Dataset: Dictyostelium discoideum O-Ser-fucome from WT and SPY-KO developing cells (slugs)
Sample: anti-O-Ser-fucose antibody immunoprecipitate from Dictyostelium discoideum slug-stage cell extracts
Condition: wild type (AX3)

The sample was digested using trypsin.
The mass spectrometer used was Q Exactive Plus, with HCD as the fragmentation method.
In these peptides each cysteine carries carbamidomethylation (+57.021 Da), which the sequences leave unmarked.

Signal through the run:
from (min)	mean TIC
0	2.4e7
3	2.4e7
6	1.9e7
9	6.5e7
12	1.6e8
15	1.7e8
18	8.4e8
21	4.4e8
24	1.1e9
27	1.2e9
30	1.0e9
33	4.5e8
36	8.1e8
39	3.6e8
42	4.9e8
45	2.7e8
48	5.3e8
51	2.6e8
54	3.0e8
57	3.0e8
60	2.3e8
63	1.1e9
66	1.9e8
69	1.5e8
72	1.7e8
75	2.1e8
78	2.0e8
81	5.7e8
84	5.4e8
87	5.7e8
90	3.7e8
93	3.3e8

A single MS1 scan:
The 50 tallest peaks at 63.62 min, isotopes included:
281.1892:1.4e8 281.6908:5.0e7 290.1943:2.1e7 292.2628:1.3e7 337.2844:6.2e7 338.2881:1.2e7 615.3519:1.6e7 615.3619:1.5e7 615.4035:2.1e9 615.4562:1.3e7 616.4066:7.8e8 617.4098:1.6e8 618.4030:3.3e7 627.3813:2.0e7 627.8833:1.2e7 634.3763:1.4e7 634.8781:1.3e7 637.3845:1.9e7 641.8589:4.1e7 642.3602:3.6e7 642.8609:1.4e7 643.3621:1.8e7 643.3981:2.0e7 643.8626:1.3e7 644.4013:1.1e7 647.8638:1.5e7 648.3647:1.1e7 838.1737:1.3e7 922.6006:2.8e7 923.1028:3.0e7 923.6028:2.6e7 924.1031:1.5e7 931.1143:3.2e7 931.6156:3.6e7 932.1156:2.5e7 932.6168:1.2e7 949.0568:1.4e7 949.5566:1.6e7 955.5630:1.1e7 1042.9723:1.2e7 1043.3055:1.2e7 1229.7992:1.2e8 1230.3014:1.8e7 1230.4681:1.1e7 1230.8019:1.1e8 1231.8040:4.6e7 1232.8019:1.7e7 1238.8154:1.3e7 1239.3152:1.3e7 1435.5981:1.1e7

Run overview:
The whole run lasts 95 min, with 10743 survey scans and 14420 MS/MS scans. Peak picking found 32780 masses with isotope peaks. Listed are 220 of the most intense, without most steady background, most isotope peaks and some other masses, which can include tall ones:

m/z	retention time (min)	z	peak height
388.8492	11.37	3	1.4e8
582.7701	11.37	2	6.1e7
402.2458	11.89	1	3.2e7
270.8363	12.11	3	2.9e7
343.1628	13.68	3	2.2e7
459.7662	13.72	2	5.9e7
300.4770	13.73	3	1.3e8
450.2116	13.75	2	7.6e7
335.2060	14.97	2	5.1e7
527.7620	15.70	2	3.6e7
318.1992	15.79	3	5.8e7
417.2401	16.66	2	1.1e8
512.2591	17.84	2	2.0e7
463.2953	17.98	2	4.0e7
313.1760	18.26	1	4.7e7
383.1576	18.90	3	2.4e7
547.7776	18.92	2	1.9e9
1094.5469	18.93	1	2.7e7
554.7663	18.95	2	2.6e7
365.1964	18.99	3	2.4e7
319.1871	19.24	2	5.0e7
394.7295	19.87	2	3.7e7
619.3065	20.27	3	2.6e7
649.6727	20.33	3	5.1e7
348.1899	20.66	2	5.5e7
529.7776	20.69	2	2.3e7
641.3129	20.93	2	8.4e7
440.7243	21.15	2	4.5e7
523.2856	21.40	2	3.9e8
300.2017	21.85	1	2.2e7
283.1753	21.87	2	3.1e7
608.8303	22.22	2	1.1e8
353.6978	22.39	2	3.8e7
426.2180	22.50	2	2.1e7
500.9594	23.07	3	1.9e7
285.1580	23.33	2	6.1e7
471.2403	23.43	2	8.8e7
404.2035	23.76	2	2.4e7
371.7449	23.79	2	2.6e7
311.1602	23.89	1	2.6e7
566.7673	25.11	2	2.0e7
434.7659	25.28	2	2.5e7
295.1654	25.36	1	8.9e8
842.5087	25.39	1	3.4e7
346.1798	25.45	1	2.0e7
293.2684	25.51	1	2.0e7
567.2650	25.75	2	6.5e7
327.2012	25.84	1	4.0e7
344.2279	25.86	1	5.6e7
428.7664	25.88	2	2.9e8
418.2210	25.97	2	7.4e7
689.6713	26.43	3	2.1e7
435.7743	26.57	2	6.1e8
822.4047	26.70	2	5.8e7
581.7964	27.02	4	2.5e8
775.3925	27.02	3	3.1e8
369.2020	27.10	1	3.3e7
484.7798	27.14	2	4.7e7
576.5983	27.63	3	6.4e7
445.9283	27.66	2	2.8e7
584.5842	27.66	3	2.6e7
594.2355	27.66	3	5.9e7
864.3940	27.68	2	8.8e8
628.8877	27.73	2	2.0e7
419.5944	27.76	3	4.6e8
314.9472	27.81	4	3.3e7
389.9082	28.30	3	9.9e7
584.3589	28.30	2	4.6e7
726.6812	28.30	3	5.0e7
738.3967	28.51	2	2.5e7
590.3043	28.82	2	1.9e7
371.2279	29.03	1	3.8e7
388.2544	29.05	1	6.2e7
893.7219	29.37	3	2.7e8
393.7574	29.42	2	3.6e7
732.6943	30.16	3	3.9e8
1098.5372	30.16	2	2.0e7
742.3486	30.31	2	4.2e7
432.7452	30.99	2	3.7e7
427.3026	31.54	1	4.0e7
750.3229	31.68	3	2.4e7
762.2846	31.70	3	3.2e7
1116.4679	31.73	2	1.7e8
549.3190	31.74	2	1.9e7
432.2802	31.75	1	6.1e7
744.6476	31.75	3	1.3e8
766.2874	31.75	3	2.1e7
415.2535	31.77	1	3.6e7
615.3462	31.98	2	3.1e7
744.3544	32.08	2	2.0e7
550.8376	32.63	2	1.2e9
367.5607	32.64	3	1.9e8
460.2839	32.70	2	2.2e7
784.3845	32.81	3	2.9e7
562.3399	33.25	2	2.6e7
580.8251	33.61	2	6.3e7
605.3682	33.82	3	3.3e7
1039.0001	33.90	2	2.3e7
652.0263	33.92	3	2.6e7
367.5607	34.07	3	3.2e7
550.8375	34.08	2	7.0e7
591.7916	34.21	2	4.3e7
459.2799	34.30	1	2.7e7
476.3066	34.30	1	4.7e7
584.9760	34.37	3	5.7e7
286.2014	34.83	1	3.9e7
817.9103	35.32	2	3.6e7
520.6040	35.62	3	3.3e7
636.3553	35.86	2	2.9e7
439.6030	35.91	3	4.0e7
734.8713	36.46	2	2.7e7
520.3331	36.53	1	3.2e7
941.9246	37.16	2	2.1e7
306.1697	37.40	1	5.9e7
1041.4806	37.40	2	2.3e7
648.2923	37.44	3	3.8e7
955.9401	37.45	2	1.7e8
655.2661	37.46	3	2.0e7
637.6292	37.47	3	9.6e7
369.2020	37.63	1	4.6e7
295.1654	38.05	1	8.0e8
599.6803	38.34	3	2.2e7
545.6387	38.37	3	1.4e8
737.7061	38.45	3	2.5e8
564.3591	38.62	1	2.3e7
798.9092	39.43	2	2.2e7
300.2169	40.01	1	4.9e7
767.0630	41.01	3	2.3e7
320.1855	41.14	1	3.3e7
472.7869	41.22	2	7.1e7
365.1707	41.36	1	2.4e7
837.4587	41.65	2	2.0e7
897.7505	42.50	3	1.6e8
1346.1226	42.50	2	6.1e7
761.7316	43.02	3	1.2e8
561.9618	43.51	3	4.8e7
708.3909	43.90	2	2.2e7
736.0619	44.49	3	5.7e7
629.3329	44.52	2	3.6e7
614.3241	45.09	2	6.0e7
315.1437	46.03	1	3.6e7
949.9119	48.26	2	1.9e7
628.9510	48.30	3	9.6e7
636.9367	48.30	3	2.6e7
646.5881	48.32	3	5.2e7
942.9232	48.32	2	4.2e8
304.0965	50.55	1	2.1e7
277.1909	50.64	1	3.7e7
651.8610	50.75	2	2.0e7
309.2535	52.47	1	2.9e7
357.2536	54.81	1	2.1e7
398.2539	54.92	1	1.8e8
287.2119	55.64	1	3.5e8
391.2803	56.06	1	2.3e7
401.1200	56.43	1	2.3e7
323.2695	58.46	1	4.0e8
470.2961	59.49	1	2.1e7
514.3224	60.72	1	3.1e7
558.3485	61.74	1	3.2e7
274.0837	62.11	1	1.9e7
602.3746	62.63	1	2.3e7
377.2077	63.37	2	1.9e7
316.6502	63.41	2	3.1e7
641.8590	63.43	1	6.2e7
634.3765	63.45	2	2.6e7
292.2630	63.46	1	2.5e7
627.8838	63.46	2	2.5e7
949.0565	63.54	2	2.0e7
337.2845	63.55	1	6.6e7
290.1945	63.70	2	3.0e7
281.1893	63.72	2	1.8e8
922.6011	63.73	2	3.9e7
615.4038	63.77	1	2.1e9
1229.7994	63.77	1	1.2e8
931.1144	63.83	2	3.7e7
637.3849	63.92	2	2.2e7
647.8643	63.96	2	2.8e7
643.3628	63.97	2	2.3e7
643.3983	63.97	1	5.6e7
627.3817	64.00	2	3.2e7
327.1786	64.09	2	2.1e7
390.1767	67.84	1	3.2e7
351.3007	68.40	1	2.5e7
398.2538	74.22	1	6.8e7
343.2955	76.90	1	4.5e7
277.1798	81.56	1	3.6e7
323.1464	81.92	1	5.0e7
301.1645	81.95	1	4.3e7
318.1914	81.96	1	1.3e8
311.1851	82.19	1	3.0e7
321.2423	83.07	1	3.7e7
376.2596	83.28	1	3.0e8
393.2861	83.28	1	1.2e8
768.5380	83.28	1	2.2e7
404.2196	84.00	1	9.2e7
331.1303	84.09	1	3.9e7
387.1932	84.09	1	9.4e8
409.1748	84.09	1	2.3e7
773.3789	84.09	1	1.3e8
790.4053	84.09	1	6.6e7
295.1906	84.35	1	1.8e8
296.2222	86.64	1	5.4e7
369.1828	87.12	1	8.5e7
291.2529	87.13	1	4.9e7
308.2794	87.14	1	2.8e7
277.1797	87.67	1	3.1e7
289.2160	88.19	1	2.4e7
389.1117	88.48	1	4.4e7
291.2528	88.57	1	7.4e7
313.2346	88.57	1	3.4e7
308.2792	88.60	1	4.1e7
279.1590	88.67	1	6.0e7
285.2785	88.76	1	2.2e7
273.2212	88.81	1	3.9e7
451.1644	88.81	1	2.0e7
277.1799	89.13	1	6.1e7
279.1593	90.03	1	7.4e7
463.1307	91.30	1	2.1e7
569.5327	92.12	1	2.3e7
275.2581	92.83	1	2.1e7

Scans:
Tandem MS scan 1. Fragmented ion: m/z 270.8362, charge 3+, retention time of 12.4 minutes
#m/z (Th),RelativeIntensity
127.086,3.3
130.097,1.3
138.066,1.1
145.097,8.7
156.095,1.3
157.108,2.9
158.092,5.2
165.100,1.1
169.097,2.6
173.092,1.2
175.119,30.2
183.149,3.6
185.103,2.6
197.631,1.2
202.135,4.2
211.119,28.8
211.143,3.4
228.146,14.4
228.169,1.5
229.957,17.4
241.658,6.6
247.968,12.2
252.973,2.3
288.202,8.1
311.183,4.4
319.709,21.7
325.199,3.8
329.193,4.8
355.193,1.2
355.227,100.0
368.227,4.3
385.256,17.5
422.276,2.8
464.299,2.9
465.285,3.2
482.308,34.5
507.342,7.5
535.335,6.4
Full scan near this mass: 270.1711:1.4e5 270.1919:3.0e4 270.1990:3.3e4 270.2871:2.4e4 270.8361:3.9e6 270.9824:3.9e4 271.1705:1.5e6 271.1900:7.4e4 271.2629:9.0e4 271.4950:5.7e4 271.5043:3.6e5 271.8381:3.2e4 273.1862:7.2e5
Candidate: TARPPLR (prob. 0.99)
Peak identities: {"145.097": "a2", "156.095": "b3-H2O++", "157.108": "y1-H2O", "158.092": "y1-NH3", "165.100": "b3++", "173.092": "b2", "175.119": "y1", "183.149": "internal PL-CO", "211.143": "internal PL", "228.146": "internal AR", "241.658": "y4++", "288.202": "y2", "311.183": "b3-H2O", "319.709": "y5++", "325.199": "internal ARP", "329.193": "b3", "355.227": "y6++", "368.227": "y3-NH3", "385.256": "y3", "464.299": "y4-H2O", "465.285": "y4-NH3", "482.308": "y4"}

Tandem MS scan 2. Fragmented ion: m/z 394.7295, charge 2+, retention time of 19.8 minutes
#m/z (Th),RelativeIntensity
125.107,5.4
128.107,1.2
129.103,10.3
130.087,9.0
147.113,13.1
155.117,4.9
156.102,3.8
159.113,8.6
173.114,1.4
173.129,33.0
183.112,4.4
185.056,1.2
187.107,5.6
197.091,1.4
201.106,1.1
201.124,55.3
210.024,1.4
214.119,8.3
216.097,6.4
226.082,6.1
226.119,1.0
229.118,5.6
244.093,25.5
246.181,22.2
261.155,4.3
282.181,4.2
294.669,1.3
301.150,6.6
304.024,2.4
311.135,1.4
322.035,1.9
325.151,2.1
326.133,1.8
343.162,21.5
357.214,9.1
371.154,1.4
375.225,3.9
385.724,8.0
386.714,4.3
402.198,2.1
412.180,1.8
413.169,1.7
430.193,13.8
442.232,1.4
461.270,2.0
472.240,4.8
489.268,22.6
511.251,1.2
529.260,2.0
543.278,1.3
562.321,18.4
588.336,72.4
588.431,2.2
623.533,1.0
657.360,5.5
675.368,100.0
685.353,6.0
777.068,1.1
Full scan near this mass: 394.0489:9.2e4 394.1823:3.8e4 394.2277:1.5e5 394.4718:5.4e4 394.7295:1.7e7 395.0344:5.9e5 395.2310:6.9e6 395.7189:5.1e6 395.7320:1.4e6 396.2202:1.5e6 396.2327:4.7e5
Candidate: LSVNEVK (prob. 0.99)
Source protein: Calcium-binding protein 4a (cbpD1, Q54RF4) (or a close relative)
Peak identities: {"129.103": "y1-H2O", "130.087": "y1-NH3", "147.113": "y1", "159.113": "internal SV-CO", "173.129": "a2", "183.112": "b2-H2O", "187.107": "internal SV", "201.124": "b2", "214.119": "internal VN", "216.097": "internal NE-CO", "226.082": "internal NE-H2O", "229.118": "internal EV", "244.093": "internal NE", "246.181": "y2", "282.181": "b3-H2O", "294.669": "y5++", "301.150": "internal SVN", "325.151": "internal VNE-H2O", "343.162": "internal VNE", "357.214": "y3-H2O", "375.225": "y3", "385.724": "precursor-H2O++", "430.193": "internal SVNE", "442.232": "internal VNEV", "472.240": "y4-NH3", "489.268": "y4", "543.278": "b5", "588.336": "y5", "657.360": "y6-H2O", "675.368": "y6"}

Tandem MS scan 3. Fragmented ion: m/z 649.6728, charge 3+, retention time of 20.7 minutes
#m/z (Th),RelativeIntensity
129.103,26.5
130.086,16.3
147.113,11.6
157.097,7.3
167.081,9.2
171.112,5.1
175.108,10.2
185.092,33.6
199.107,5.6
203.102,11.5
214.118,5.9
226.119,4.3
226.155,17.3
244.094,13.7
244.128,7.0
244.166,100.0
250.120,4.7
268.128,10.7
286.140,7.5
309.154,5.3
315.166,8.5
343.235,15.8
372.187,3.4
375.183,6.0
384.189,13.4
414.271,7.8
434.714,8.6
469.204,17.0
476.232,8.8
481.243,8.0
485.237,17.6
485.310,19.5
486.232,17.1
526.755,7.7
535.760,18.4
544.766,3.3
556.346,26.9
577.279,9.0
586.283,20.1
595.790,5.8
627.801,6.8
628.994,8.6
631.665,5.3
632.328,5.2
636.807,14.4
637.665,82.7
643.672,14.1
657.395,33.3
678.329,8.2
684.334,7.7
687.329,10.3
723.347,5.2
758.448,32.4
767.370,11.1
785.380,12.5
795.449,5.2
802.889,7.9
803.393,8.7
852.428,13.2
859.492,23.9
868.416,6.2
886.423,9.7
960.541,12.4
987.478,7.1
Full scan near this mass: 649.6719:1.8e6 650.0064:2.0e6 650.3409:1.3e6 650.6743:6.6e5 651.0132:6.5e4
Candidate: KDQNPTTTTTTTTAAAVPK (prob. 0.99)
Source protein: Nuclear pore complex protein DDB_G0274915 (DDB_G0274915, Q555D2)
Peak identities: {"129.103": "y1-H2O", "130.086": "y1-NH3", "147.113": "y1", "171.112": "internal AV", "175.108": "internal TT-CO", "185.092": "internal TT-H2O", "199.107": "internal PT", "203.102": "internal TT", "214.118": "internal AAA", "226.119": "b2-H2O", "226.155": "y2-H2O", "244.094": "internal DQ", "244.128": "b2", "244.166": "y2", "315.166": "internal TAAA", "343.235": "y3", "372.187": "b3", "384.189": "b7-H2O++", "414.271": "y4", "434.714": "b8-H2O++", "469.204": "b4-NH3", "485.237": "b9-H2O++", "485.310": "y5", "486.232": "b4", "535.760": "b10-H2O++", "544.766": "b10++", "556.346": "y6", "586.283": "b11-H2O++", "636.807": "b12-H2O++", "643.672": "precursor-H2O+++", "657.395": "y7", "684.334": "b6", "687.329": "b13-H2O++", "723.347": "b14-NH3++", "758.448": "y8", "767.370": "b15++", "785.380": "b7", "802.889": "b16++", "803.393": "b16++ 13C", "852.428": "b17++", "859.492": "y9", "868.416": "b8-H2O", "886.423": "b8", "960.541": "y10", "987.478": "b9"}

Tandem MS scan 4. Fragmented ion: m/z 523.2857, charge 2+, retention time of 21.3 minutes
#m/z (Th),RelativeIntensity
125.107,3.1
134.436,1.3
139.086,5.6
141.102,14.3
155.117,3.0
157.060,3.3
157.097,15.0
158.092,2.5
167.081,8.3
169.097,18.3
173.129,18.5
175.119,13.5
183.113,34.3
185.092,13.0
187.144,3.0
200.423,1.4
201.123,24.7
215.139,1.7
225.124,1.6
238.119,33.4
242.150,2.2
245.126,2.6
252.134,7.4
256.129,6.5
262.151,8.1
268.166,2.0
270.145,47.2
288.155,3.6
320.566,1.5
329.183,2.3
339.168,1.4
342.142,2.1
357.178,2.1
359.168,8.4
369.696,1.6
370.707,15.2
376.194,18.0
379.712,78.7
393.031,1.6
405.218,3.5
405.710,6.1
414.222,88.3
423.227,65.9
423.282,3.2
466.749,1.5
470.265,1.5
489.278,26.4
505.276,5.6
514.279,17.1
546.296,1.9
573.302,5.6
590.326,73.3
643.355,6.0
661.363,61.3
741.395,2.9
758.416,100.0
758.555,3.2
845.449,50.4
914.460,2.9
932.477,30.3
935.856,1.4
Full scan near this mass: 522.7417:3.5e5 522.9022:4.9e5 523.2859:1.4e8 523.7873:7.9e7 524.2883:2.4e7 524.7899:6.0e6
Candidate: LSSPATLNSR (prob. 0.99)
Source protein: Trypsin (P00761, Sus scrofa), a common contaminant
Peak identities: {"141.102": "internal PA-CO", "157.097": "internal SP-CO", "158.092": "y1-NH3", "167.081": "internal SP-H2O", "169.097": "internal PA", "173.129": "a2", "175.119": "y1", "183.113": "b2-H2O", "185.092": "internal SP", "187.144": "internal TL-CO", "201.123": "b2", "215.139": "internal TL", "238.119": "internal SPA-H2O", "245.126": "y2-NH3", "256.129": "internal SPA", "262.151": "y2", "270.145": "b3-H2O", "288.155": "b3", "329.183": "internal TLN", "357.178": "internal SPAT", "359.168": "y3-NH3", "370.707": "y7-H2O++", "376.194": "y3", "379.712": "y7++", "414.222": "y8-H2O++", "423.227": "y8++", "466.749": "y9++", "489.278": "y4", "514.279": "precursor-H2O++", "573.302": "y5-NH3", "590.326": "y5", "643.355": "y6-H2O", "661.363": "y6", "741.395": "y7-NH3", "758.416": "y7", "845.449": "y8", "914.460": "y9-H2O", "932.477": "y9"}

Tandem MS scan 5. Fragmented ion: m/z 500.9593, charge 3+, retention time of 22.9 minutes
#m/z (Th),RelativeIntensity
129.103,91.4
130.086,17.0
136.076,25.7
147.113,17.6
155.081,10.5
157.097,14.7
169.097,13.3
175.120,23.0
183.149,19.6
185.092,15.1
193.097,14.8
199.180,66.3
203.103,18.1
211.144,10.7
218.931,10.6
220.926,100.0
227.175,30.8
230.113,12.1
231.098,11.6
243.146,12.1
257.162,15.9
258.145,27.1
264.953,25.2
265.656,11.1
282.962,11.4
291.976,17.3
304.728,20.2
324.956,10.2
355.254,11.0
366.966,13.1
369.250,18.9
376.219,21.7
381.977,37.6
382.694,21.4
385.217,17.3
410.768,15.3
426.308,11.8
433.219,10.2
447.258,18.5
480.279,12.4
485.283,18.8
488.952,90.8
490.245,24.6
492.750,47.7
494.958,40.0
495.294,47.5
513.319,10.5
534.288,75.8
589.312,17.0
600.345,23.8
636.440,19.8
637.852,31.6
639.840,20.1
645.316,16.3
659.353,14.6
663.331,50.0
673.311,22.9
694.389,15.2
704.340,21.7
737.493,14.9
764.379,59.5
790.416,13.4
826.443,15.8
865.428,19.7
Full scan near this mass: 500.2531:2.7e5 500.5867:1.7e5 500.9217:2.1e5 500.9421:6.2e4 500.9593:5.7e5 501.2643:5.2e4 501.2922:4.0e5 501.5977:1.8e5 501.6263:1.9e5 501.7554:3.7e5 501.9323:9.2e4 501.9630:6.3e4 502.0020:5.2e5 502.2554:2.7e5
Candidate: ILKAPLTTESATQK (prob. 0.99)
Source protein: Large ribosomal subunit protein uL23 (rpl23a, Q54BQ3)
Peak identities: {"129.103": "y1-H2O", "130.086": "y1-NH3", "147.113": "y1", "199.180": "a2", "227.175": "b2", "257.162": "y2-H2O", "258.145": "y2-NH3", "369.250": "b7++", "376.219": "y3", "382.694": "y7++", "410.768": "b8-H2O++", "426.308": "b4", "433.219": "y8++", "447.258": "y4", "494.958": "precursor-H2O+++", "495.294": "precursor-H2O+++ 13C", "534.288": "y5", "636.440": "b6", "637.852": "y12++", "645.316": "y6-H2O", "663.331": "y6", "694.389": "y13++", "737.493": "b7", "764.379": "y7", "865.428": "y8"}

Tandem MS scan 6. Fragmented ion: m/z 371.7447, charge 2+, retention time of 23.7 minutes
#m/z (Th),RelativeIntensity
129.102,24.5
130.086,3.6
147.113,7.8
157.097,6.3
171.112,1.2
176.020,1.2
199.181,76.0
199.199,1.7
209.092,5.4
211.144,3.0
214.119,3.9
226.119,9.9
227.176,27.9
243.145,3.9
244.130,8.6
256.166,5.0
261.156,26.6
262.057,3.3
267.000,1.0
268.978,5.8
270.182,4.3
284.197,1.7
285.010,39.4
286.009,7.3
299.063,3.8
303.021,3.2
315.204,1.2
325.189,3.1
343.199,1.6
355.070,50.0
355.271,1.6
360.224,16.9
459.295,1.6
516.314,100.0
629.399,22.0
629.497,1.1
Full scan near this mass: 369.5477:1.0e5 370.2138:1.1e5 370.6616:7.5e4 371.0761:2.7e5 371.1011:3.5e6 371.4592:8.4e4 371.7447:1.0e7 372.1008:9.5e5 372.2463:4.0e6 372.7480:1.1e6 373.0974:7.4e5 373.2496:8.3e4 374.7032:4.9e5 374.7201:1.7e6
Candidate: LLGVVNK (prob. 0.99)
Source protein: Nuclear pore protein (nup62, Q86IX4)
Peak identities: {"129.102": "y1-H2O", "130.086": "y1-NH3", "147.113": "y1", "157.097": "internal GV", "171.112": "internal LG", "199.181": "a2", "214.119": "internal VN", "227.176": "b2", "243.145": "y2-H2O", "244.130": "y2-NH3", "256.166": "internal GVV", "261.156": "y2", "270.182": "internal LGV", "284.197": "b3", "315.204": "y6++", "343.199": "y3-NH3", "360.224": "y3", "459.295": "y4", "516.314": "y5", "629.399": "y6"}

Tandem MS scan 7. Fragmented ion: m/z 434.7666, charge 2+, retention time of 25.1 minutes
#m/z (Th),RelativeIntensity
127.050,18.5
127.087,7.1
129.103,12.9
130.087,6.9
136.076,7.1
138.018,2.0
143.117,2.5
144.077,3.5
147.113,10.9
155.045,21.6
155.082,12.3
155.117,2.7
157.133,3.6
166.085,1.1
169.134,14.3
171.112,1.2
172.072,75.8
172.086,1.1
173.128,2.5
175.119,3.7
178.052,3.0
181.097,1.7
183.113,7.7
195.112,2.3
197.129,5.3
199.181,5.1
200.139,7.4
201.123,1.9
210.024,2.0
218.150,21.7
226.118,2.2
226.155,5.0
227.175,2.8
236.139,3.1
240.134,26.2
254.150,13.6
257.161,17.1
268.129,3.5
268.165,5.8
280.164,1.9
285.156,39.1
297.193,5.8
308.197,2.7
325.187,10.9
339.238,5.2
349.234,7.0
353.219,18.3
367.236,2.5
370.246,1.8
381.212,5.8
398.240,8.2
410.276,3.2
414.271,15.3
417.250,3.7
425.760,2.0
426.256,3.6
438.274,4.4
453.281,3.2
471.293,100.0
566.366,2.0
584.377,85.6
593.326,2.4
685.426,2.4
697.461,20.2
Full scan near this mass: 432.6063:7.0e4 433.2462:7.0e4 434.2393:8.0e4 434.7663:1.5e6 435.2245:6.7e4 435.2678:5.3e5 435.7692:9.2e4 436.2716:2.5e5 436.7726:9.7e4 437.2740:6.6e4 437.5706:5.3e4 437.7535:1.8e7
Candidate: GNILGPVAK (prob. 0.99)
Source protein: Large ribosomal subunit protein uL14 (rpl23, Q54G86)
Peak identities: {"127.087": "internal GP-CO", "129.103": "y1-H2O", "130.087": "y1-NH3", "143.117": "internal LG-CO", "144.077": "a2", "147.113": "y1", "155.045": "b2-NH3", "155.082": "internal GP", "169.134": "internal PV-CO", "171.112": "internal LG", "172.072": "b2", "197.129": "internal PV", "199.181": "internal IL-CO", "200.139": "y2-H2O", "201.123": "y2-NH3", "218.150": "y2", "227.175": "internal IL", "254.150": "internal GPV", "257.161": "a3", "268.129": "b3-NH3", "268.165": "internal LGP", "285.156": "b3", "325.187": "internal GPVA", "349.234": "y7++", "367.236": "internal LGPV", "370.246": "a4", "381.212": "b4-NH3", "398.240": "b4", "414.271": "y4", "425.760": "precursor-H2O++", "426.256": "precursor-NH3++", "471.293": "y5", "584.377": "y6", "697.461": "y7"}

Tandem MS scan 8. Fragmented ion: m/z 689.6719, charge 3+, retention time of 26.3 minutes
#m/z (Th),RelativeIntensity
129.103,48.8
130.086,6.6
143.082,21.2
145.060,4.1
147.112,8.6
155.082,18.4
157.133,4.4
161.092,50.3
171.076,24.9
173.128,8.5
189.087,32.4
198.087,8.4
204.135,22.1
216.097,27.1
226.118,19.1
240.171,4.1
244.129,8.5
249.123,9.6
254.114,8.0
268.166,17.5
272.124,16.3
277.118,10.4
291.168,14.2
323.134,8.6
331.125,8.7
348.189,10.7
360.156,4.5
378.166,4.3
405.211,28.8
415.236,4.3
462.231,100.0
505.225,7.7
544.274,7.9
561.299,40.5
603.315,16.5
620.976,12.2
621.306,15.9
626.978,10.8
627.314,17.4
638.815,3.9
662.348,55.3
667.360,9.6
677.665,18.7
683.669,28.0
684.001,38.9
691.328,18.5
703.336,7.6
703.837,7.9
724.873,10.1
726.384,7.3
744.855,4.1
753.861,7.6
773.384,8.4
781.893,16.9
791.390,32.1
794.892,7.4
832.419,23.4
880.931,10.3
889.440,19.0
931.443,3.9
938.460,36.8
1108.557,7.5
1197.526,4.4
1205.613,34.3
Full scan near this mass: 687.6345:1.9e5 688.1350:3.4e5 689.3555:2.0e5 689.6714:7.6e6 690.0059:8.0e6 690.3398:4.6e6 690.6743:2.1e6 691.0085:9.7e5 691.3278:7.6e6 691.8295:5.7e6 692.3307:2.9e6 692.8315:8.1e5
Candidate: TSTNTNDKPGIFETVGGGSGK (prob. 0.99)
Source protein: Uncharacterized protein DDB_G0290685 (DDB_G0290685, Q54G14)
Peak identities: {"129.103": "y1-H2O", "130.086": "y1-NH3", "145.060": "internal GS", "147.112": "y1", "155.082": "internal PG", "161.092": "a2", "171.076": "b2-H2O", "189.087": "b2", "198.087": "internal TN-H2O", "204.135": "y2", "216.097": "internal TN", "244.129": "internal DK", "249.123": "internal FE-CO", "268.166": "internal PGI", "272.124": "b3-H2O", "277.118": "internal FE", "291.168": "y3", "331.125": "internal TND", "348.189": "y4", "360.156": "internal FET-H2O", "378.166": "internal FET", "405.211": "y5", "415.236": "internal PGIF", "462.231": "y6", "505.225": "b5", "544.274": "y7-NH3", "561.299": "y7", "603.315": "y13++", "626.978": "y19+++", "627.314": "y19+++ 13C", "638.815": "b12++", "662.348": "y8", "667.360": "y14++", "683.669": "precursor-H2O+++", "684.001": "precursor-NH3+++", "703.336": "b13++", "703.837": "b13++ 13C", "724.873": "y15++", "744.855": "b14-H2O++", "753.861": "b14++", "773.384": "y9-H2O", "781.893": "y16++", "791.390": "y9", "832.419": "y17++", "880.931": "y18-NH3++", "889.440": "y18++", "931.443": "y19-NH3++", "938.460": "y10", "1108.557": "y12", "1205.613": "y13"}

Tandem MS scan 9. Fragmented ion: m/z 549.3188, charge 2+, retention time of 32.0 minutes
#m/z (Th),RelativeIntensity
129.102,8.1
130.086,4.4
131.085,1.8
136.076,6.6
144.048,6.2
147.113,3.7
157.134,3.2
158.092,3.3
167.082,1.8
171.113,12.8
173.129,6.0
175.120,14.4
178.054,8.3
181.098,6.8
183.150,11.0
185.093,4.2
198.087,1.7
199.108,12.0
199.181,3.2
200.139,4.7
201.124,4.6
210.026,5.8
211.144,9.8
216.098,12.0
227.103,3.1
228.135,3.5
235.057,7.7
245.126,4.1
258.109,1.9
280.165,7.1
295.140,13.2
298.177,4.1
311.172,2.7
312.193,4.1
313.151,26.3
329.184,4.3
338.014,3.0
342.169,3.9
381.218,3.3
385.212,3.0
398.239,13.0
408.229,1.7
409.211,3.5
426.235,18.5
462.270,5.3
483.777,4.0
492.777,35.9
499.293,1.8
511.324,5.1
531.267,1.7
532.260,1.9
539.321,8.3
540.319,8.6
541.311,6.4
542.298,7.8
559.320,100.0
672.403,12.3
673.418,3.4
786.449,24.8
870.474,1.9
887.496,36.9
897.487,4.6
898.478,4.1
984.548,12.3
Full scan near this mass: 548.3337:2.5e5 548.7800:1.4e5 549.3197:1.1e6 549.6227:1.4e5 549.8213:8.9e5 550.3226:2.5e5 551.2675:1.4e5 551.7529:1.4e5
Candidate: IPTNIPSLSR (prob. 0.99)
Source protein: Uncharacterized protein (DDB_G0267828, Q55G46)
Peak identities: {"158.092": "y1-NH3", "167.082": "internal PS-H2O", "171.113": "internal PT-CO", "173.129": "internal SL-CO", "175.120": "y1", "181.098": "internal PT-H2O", "183.150": "a2", "185.093": "internal PS", "198.087": "internal TN-H2O", "199.108": "internal PT", "200.139": "internal NI-CO", "201.124": "internal SL", "211.144": "b2", "216.098": "internal TN", "228.135": "internal NI", "245.126": "y2-NH3", "280.165": "y5++", "295.140": "internal PTN-H2O", "298.177": "internal IPS", "311.172": "internal TNI-H2O", "312.193": "b3", "313.151": "internal PTN", "329.184": "internal TNI", "385.212": "y7-NH3++", "398.239": "a4", "408.229": "b4-H2O", "409.211": "b4-NH3", "426.235": "b4", "462.270": "y4", "483.777": "y9-H2O++", "492.777": "y9++", "511.324": "a5", "539.321": "b5", "540.319": "precursor-H2O++", "541.311": "y5-H2O", "542.298": "y5-NH3", "559.320": "y5", "672.403": "y6", "786.449": "y7", "870.474": "y8-NH3", "887.496": "y8", "984.548": "y9"}

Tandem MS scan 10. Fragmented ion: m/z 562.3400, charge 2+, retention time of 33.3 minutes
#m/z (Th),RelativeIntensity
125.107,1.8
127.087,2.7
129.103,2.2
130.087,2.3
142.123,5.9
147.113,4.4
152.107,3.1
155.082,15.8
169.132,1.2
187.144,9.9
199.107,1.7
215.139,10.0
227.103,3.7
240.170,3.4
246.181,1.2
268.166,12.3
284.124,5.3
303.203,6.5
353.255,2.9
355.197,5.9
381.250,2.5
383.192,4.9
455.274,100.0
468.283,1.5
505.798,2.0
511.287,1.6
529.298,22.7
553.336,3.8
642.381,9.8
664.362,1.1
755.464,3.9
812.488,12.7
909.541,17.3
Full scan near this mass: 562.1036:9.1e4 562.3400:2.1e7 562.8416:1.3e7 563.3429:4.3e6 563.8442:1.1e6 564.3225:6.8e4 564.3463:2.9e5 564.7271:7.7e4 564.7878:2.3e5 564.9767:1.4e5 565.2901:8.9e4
Candidate: LTPGILPEGVK (prob. 0.99)
Source protein: FNIP repeat-containing protein (DDB_G0283195, Q1ZXF9)
Peak identities: {"127.087": "internal PG-CO", "129.103": "y1-H2O", "130.087": "y1-NH3", "147.113": "y1", "155.082": "internal PG", "187.144": "a2", "199.107": "internal TP", "215.139": "b2", "227.103": "internal PE", "246.181": "y2", "268.166": "internal PGI", "284.124": "internal PEG", "303.203": "y3", "381.250": "internal PGIL", "383.192": "internal PEGV", "455.274": "y9++", "505.798": "y10++", "511.287": "y5-H2O", "529.298": "y5", "553.336": "precursor-H2O++", "642.381": "y6", "755.464": "y7", "812.488": "y8", "909.541": "y9"}

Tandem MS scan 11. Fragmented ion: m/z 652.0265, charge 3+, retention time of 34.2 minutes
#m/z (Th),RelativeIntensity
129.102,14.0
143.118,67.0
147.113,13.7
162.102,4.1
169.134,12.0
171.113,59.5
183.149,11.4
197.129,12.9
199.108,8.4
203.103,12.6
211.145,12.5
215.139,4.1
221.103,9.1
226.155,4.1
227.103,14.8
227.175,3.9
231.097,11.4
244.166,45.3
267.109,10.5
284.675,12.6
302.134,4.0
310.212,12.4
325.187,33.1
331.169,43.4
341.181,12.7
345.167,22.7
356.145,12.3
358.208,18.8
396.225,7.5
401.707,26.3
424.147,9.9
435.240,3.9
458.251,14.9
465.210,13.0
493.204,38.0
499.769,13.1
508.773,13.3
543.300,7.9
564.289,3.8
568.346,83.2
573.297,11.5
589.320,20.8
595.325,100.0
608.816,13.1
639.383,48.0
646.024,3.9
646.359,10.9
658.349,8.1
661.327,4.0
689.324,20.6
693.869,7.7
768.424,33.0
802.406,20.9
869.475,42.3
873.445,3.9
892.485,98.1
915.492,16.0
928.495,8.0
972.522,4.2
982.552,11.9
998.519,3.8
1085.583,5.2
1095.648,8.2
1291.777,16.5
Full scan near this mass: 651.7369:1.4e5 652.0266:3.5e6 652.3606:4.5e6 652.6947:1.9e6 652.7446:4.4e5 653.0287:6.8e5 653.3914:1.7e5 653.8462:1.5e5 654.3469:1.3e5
Candidate: VAPEEHPVLLTEAPLNPK (prob. 0.99)
Source protein: Major actin (act1, P07830) (or a close relative)
Peak identities: {"129.102": "y1-H2O", "143.118": "a2", "147.113": "y1", "169.134": "internal PV-CO", "171.113": "b2", "183.149": "internal PL-CO", "197.129": "internal PV", "199.108": "internal PE-CO", "203.103": "internal TE-CO", "211.145": "internal PL", "215.139": "internal LT", "226.155": "y2-H2O", "227.103": "internal PE", "227.175": "internal LL", "231.097": "internal TE", "244.166": "y2", "267.109": "internal EH", "284.675": "y5++", "302.134": "internal TEA", "310.212": "internal PVL", "325.187": "internal PLN", "341.181": "y3-NH3", "356.145": "internal PEE", "358.208": "y3", "396.225": "internal APLN", "435.240": "y8++", "493.204": "internal PEEH", "543.300": "b10++", "568.346": "y5", "595.325": "y16+++", "639.383": "y6", "646.024": "precursor-H2O+++", "646.359": "precursor-NH3+++", "658.349": "b12++", "689.324": "internal PEEHPV", "693.869": "b13++", "768.424": "y7", "869.475": "y8", "892.485": "y16++", "972.522": "b9", "982.552": "y9", "1095.648": "y10", "1291.777": "y12"}

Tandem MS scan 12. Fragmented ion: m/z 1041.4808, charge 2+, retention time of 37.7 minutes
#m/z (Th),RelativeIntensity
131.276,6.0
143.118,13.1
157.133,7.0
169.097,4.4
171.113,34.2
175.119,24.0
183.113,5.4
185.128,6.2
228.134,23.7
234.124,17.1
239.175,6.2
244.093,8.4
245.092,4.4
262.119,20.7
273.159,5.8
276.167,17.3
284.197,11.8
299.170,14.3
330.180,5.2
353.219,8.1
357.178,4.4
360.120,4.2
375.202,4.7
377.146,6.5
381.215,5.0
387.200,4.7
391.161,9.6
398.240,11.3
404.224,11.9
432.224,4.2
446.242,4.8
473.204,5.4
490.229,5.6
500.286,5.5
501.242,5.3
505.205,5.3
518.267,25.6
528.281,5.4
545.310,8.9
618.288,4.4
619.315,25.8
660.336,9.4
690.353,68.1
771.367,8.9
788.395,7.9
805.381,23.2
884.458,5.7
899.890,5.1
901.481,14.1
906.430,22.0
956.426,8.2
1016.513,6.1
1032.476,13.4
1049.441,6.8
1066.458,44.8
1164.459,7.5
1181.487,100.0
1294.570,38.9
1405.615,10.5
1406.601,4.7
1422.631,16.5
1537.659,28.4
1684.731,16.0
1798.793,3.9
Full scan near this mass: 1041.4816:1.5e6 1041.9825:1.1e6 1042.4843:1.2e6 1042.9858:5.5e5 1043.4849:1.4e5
Candidate: VALNFDQIDCTDATNQTR (prob. 0.99)
Source protein: Discoidin-1 subunit B/C (dscC-1, P02887) (or a close relative)
Peak identities: {"143.118": "a2", "157.133": "internal AL-CO", "171.113": "b2", "175.119": "y1", "185.128": "internal AL", "228.134": "internal LN", "234.124": "internal NF-CO", "244.093": "internal DQ", "262.119": "internal NF", "276.167": "y2", "284.197": "b3", "299.170": "internal ALN", "357.178": "internal DQI", "375.202": "internal LNF", "377.146": "internal NFD", "381.215": "b4-NH3", "387.200": "y3-NH3", "391.161": "internal FDQ", "398.240": "b4", "404.224": "y3", "446.242": "internal ALNF", "490.229": "internal LNFD", "501.242": "y4-NH3", "505.205": "internal NFDQ", "518.267": "y4", "528.281": "b5-NH3", "545.310": "b5", "619.315": "y5", "660.336": "b6", "690.353": "y6", "771.367": "b7-NH3", "788.395": "b7", "805.381": "y7", "884.458": "b8-NH3", "899.890": "y15++", "901.481": "b8", "906.430": "y8", "956.426": "y16++", "1016.513": "b9", "1032.476": "precursor-H2O++", "1049.441": "y9-NH3", "1066.458": "y9", "1164.459": "y10-NH3", "1181.487": "y10", "1294.570": "y11", "1405.615": "y12-NH3", "1422.631": "y12", "1537.659": "y13", "1684.731": "y14"}

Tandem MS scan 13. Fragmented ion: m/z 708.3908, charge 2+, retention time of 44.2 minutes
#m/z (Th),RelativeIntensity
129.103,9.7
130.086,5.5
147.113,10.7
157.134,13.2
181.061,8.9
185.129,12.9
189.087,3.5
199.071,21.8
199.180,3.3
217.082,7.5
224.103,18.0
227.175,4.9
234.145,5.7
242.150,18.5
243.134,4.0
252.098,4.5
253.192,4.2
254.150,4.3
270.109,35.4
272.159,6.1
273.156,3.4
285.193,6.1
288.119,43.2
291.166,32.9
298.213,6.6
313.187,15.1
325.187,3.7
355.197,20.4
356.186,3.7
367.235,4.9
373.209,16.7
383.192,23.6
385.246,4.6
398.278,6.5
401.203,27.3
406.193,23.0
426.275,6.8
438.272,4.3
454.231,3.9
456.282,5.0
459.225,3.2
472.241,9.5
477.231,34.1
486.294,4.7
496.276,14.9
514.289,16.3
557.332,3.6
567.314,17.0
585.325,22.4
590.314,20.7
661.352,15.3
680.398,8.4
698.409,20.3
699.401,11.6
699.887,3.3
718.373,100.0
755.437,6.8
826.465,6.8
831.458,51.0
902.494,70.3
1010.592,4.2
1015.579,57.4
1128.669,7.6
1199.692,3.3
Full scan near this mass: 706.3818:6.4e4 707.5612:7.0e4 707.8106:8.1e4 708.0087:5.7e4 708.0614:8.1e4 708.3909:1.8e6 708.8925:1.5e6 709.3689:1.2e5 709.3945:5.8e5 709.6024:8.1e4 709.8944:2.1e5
Candidate: ESAILALGAIADGSK (prob. 0.99)
Source protein: Transportin (tnpo, Q55CQ7)
Peak identities: {"129.103": "y1-H2O", "130.086": "y1-NH3", "147.113": "y1", "157.134": "internal AI-CO", "185.129": "internal AI", "189.087": "a2", "199.071": "b2-H2O", "199.180": "internal IL-CO", "217.082": "b2", "227.175": "internal IL", "234.145": "y2", "242.150": "internal ALG", "254.150": "internal SAI-H2O", "270.109": "b3-H2O", "272.159": "internal SAI", "273.156": "y3-H2O", "288.119": "b3", "291.166": "y3", "298.213": "internal AIL", "313.187": "internal ALGA", "373.209": "a4", "383.192": "b4-H2O", "385.246": "internal SAIL", "401.203": "b4", "406.193": "y4", "459.225": "y5-H2O", "477.231": "y5", "486.294": "a5", "496.276": "b5-H2O", "514.289": "b5", "557.332": "a6", "567.314": "b6-H2O", "585.325": "b6", "590.314": "y6", "661.352": "y7", "680.398": "b7-H2O", "698.409": "b7", "718.373": "y8", "755.437": "b8", "826.465": "b9", "831.458": "y9", "902.494": "y10", "1010.592": "b11", "1015.579": "y11", "1128.669": "y12", "1199.692": "y13"}

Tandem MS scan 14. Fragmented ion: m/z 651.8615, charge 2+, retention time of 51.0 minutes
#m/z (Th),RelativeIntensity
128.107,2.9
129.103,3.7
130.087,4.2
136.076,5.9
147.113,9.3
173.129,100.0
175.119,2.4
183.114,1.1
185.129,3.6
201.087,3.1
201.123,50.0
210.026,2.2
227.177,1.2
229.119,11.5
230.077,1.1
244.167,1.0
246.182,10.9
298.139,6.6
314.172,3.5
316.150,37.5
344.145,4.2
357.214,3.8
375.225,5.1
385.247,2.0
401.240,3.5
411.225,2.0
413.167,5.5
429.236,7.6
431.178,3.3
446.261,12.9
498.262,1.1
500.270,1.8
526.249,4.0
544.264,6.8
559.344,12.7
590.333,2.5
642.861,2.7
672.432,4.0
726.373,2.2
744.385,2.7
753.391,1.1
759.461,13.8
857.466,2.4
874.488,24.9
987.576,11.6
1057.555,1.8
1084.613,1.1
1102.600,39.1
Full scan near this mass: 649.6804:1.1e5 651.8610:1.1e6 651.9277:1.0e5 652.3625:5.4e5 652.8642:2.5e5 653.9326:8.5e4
Candidate: SLDLDSIIAEVK (prob. 0.99)
Source protein: Keratin, type II cytoskeletal 1 (KRT1, P04264, Homo sapiens) (or a close relative), a common contaminant
Peak identities: {"129.103": "y1-H2O", "130.087": "y1-NH3", "147.113": "y1", "173.129": "a2", "183.114": "b2-H2O", "185.129": "internal IA", "201.087": "internal AE", "201.123": "b2", "227.177": "internal II", "229.119": "internal LD", "246.182": "y2", "298.139": "b3-H2O", "314.172": "internal IAE", "316.150": "b3", "344.145": "internal DLD", "357.214": "y3-H2O", "375.225": "y3", "385.247": "internal SIIA", "401.240": "a4", "411.225": "b4-H2O", "429.236": "b4", "431.178": "internal DLDS", "446.261": "y4", "526.249": "b5-H2O", "544.264": "b5", "559.344": "y5", "642.861": "precursor-H2O++", "672.432": "y6", "726.373": "b7-H2O", "744.385": "b7", "759.461": "y7", "857.466": "b8", "874.488": "y8", "987.576": "y9", "1057.555": "b10", "1102.600": "y10"}

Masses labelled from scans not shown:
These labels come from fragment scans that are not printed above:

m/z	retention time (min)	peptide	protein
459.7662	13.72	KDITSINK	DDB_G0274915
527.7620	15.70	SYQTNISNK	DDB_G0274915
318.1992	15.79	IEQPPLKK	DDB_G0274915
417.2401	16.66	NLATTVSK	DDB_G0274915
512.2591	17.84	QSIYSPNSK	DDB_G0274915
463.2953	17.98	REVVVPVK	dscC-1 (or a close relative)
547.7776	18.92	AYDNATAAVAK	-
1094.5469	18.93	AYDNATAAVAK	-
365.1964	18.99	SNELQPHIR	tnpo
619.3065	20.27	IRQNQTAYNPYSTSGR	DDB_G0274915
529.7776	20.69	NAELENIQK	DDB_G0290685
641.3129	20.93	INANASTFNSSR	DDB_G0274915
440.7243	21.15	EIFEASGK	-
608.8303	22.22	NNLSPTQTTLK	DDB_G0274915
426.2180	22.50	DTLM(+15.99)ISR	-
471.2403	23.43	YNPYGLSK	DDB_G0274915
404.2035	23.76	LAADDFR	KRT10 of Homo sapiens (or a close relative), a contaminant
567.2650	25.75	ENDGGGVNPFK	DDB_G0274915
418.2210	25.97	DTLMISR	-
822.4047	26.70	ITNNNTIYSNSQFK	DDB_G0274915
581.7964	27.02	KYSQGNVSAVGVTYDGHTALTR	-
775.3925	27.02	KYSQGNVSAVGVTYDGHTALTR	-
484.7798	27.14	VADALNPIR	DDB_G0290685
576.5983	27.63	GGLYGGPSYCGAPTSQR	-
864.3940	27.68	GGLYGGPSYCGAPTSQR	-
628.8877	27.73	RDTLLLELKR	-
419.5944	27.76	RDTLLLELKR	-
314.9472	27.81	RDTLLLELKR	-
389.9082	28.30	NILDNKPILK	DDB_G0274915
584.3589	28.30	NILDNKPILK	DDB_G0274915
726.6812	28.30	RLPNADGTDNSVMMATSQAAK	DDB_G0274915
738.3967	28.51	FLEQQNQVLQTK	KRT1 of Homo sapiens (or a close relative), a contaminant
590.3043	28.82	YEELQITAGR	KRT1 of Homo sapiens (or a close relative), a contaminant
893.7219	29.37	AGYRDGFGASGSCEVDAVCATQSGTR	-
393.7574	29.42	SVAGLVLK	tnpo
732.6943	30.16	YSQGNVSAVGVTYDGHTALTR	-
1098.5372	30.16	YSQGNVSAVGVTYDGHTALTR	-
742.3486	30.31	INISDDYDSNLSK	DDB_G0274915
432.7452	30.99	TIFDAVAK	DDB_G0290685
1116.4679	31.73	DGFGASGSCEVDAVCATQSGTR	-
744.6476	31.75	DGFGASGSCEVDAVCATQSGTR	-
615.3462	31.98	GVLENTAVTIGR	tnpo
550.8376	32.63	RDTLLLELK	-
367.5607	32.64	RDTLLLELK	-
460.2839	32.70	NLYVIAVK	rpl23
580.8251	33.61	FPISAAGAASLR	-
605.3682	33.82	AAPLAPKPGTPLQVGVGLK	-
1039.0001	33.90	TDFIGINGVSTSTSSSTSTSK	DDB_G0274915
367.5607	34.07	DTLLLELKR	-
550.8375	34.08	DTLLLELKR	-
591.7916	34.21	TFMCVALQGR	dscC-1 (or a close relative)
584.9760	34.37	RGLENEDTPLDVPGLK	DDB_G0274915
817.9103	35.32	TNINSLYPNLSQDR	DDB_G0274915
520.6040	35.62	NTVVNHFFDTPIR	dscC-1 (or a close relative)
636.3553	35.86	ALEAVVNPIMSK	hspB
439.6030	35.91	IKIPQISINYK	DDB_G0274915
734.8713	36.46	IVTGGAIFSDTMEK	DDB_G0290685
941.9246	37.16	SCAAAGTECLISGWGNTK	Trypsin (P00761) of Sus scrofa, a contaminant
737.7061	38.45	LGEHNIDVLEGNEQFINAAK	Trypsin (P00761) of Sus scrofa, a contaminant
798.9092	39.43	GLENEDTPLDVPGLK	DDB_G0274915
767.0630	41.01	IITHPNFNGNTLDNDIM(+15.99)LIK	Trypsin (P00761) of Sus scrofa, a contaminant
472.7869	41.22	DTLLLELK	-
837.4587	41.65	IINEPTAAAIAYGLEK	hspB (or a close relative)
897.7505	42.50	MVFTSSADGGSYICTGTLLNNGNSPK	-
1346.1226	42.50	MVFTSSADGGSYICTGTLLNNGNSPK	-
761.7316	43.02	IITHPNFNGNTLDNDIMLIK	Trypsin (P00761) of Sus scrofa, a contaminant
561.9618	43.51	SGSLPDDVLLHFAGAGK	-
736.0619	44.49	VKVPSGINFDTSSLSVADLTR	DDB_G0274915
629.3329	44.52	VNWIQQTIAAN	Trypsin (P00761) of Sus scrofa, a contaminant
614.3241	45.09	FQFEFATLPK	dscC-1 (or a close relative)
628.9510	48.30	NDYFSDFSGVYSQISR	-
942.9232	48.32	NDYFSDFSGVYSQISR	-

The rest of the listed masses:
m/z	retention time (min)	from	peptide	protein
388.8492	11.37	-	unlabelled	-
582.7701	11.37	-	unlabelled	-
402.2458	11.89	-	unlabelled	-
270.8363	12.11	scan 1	TARPPLR	-
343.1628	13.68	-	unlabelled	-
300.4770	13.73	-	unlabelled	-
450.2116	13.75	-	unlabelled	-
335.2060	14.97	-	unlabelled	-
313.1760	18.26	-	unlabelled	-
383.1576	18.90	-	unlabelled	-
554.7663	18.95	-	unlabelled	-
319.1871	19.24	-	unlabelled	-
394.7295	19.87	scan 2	LSVNEVK	cbpD1 (or a close relative)
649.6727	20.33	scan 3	KDQNPTTTTTTTTAAAVPK	DDB_G0274915
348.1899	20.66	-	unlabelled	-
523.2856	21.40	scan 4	LSSPATLNSR	Trypsin (P00761) of Sus scrofa, a contaminant
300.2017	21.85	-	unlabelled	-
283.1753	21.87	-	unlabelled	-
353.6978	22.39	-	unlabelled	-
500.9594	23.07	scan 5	ILKAPLTTESATQK	rpl23a
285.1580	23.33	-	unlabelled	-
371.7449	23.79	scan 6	LLGVVNK	nup62
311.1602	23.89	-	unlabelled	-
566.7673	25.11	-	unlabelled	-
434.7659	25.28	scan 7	GNILGPVAK	rpl23
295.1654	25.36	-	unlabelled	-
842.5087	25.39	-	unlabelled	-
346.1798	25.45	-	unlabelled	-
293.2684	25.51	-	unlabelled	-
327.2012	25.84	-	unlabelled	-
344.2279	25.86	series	likely an ethoxylated polymer, in a series with steps of C2H4O	-
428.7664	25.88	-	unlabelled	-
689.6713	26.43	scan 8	TSTNTNDKPGIFETVGGGSGK	DDB_G0290685
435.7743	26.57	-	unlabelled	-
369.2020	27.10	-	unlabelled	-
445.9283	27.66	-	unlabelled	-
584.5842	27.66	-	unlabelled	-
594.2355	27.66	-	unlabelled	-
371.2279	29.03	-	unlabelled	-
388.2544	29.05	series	likely an ethoxylated polymer, in a series with steps of C2H4O	-
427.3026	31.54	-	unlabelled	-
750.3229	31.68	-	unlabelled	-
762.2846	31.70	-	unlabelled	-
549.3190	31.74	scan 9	IPTNIPSLSR	Uncharacterized protein (Q55G46)
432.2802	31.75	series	likely an ethoxylated polymer, in a series with steps of C2H4O	-
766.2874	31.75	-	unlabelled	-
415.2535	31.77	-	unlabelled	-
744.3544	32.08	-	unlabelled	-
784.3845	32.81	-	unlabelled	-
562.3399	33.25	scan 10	LTPGILPEGVK	FNIP repeat-containing protein (Q1ZXF9)
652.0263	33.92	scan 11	VAPEEHPVLLTEAPLNPK	act1 (or a close relative)
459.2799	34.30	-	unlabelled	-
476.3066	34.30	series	likely an ethoxylated polymer, in a series with steps of C2H4O	-
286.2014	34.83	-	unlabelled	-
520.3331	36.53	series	likely an ethoxylated polymer, in a series with steps of C2H4O	-
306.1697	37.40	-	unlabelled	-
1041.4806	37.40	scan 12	VALNFDQIDCTDATNQTR	dscC-1 (or a close relative)
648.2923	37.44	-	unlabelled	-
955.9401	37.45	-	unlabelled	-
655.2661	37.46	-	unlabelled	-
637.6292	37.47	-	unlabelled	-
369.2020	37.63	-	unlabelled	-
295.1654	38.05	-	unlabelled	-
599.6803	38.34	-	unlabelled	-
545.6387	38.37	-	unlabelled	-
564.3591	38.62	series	likely an ethoxylated polymer, in a series with steps of C2H4O	-
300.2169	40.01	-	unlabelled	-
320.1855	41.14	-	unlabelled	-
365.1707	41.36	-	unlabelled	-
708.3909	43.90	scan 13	ESAILALGAIADGSK	tnpo
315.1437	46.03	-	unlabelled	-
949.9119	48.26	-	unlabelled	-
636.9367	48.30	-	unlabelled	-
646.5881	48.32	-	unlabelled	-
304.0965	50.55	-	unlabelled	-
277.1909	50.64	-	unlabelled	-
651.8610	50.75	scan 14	SLDLDSIIAEVK	KRT1 of Homo sapiens (or a close relative), a contaminant
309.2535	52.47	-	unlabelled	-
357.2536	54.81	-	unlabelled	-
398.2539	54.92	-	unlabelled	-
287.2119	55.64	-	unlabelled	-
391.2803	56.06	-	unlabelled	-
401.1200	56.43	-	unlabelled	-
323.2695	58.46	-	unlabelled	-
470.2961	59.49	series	likely an ethoxylated polymer, in a series with steps of C2H4O	-
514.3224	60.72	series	likely an ethoxylated polymer, in a series with steps of C2H4O	-
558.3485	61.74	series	likely an ethoxylated polymer, in a series with steps of C2H4O	-
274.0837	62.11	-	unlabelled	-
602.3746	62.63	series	likely an ethoxylated polymer, in a series with steps of C2H4O	-
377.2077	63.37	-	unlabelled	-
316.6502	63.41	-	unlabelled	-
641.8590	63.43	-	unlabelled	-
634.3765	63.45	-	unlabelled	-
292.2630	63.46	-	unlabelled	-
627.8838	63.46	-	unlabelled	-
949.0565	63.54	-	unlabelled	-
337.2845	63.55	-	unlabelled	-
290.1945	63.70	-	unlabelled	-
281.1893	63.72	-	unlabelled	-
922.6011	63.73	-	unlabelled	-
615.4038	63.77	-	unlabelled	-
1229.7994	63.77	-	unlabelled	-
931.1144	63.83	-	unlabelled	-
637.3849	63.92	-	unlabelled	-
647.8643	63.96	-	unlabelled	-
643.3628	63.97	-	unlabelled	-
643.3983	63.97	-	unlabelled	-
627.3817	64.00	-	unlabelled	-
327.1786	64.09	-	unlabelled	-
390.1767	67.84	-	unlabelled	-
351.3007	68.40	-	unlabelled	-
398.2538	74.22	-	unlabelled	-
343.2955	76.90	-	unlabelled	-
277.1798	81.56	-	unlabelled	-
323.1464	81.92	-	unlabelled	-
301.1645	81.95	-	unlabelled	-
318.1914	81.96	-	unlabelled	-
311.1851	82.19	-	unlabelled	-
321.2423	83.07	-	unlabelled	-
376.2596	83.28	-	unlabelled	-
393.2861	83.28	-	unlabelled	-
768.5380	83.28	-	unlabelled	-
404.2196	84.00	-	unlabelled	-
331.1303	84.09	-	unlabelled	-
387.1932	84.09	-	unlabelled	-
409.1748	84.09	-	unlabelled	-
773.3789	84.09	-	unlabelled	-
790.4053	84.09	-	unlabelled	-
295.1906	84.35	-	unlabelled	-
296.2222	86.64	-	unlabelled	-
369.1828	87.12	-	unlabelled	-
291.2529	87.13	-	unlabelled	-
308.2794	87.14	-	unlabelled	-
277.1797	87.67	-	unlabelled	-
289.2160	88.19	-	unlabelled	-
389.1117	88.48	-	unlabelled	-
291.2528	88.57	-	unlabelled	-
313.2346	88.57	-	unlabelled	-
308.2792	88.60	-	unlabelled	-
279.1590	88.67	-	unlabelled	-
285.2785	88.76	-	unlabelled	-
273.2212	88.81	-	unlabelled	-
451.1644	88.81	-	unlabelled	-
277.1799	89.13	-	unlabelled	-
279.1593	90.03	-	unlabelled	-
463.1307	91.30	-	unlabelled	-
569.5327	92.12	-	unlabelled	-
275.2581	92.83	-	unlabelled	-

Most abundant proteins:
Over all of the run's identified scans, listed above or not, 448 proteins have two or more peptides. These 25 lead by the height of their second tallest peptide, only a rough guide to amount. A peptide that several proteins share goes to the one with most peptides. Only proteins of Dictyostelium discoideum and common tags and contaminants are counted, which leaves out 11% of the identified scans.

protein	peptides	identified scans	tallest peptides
Trypsin (P00761, Sus scrofa), a common contaminant	20	55	1.1e9 3.9e8 2.5e8
Nuclear pore complex protein DDB_G0274915 (DDB_G0274915, Q555D2)	60	181	1.1e8 1.1e8 9.9e7
Discoidin-1 subunit B/C (dscC-1, P02887)	18	38	6.0e7 4.3e7 4.0e7
Uncharacterized protein DDB_G0290685 (DDB_G0290685, Q54G14)	31	69	4.7e7 3.7e7 2.7e7
Transportin (tnpo, Q55CQ7)	41	64	3.6e7 3.1e7 2.4e7
Keratin, type II cytoskeletal 1 (KRT1, P04264, Homo sapiens), a common contaminant	32	46	2.5e7 2.5e7 2.0e7
Major actin (act1, P07830) (or a close relative)	19	47	2.6e7 2.4e7 1.6e7
Large ribosomal subunit protein uL14 (rpl23, Q54G86)	11	21	2.5e7 2.2e7 7.1e6
Heat shock cognate 70 kDa protein 1 (hspB, P36415)	46	114	2.9e7 2.0e7 1.7e7
Keratin, type I cytoskeletal 10 (KRT10, P13645, Homo sapiens), a common contaminant	24	42	2.4e7 1.8e7 1.7e7
Uncharacterized protein (DDB_G0267828, Q55G46)	20	28	1.9e7 1.8e7 1.1e7
Elongation factor 1-alpha (eef1a1, P0CT31)	20	32	4.0e7 1.7e7 1.4e7
Nuclear pore protein (nup62, Q86IX4)	19	35	2.6e7 1.6e7 1.5e7
Calcium-binding protein 4a (cbpD1, Q54RF4)	16	29	3.7e7 1.6e7 1.6e7
Discoidin-1 subunit A (dscA-1, P02886)	7	18	1.7e7 1.6e7 8.8e6
Small ribosomal subunit protein eS28 (rps28, Q54MZ5)	7	9	1.5e7 1.2e7 3.9e6
Luminal-binding protein 2 (bip2, Q8T869)	38	68	1.8e7 1.1e7 1.1e7
Keratin, type II cytoskeletal 2 epidermal (KRT2, P35908, Homo sapiens), a common contaminant	26	34	1.4e7 1.1e7 1.0e7
Large ribosomal subunit protein uL23 (rpl23a, Q54BQ3)	11	20	1.9e7 1.1e7 8.7e6
Small ribosomal subunit protein eS12 (rps12, Q54PX9)	17	24	1.0e7 9.6e6 6.3e6
Small ribosomal subunit protein uS11 (rps14, Q54EG3)	8	12	1.2e7 9.2e6 6.6e6
Large ribosomal subunit protein P2 (rplp2, P22683)	5	8	1.0e7 8.7e6 5.0e6
RCR-type E3 ubiquitin transferase (DDB_G0284853, Q54P29)	99	117	8.9e6 8.6e6 8.2e6
Small ribosomal subunit protein eS1 (rps3a, Q54ZW5)	8	10	7.3e6 6.9e6 1.6e6
Myosin, essential light chain (mlcE, P09402)	8	11	7.4e6 6.8e6 3.5e6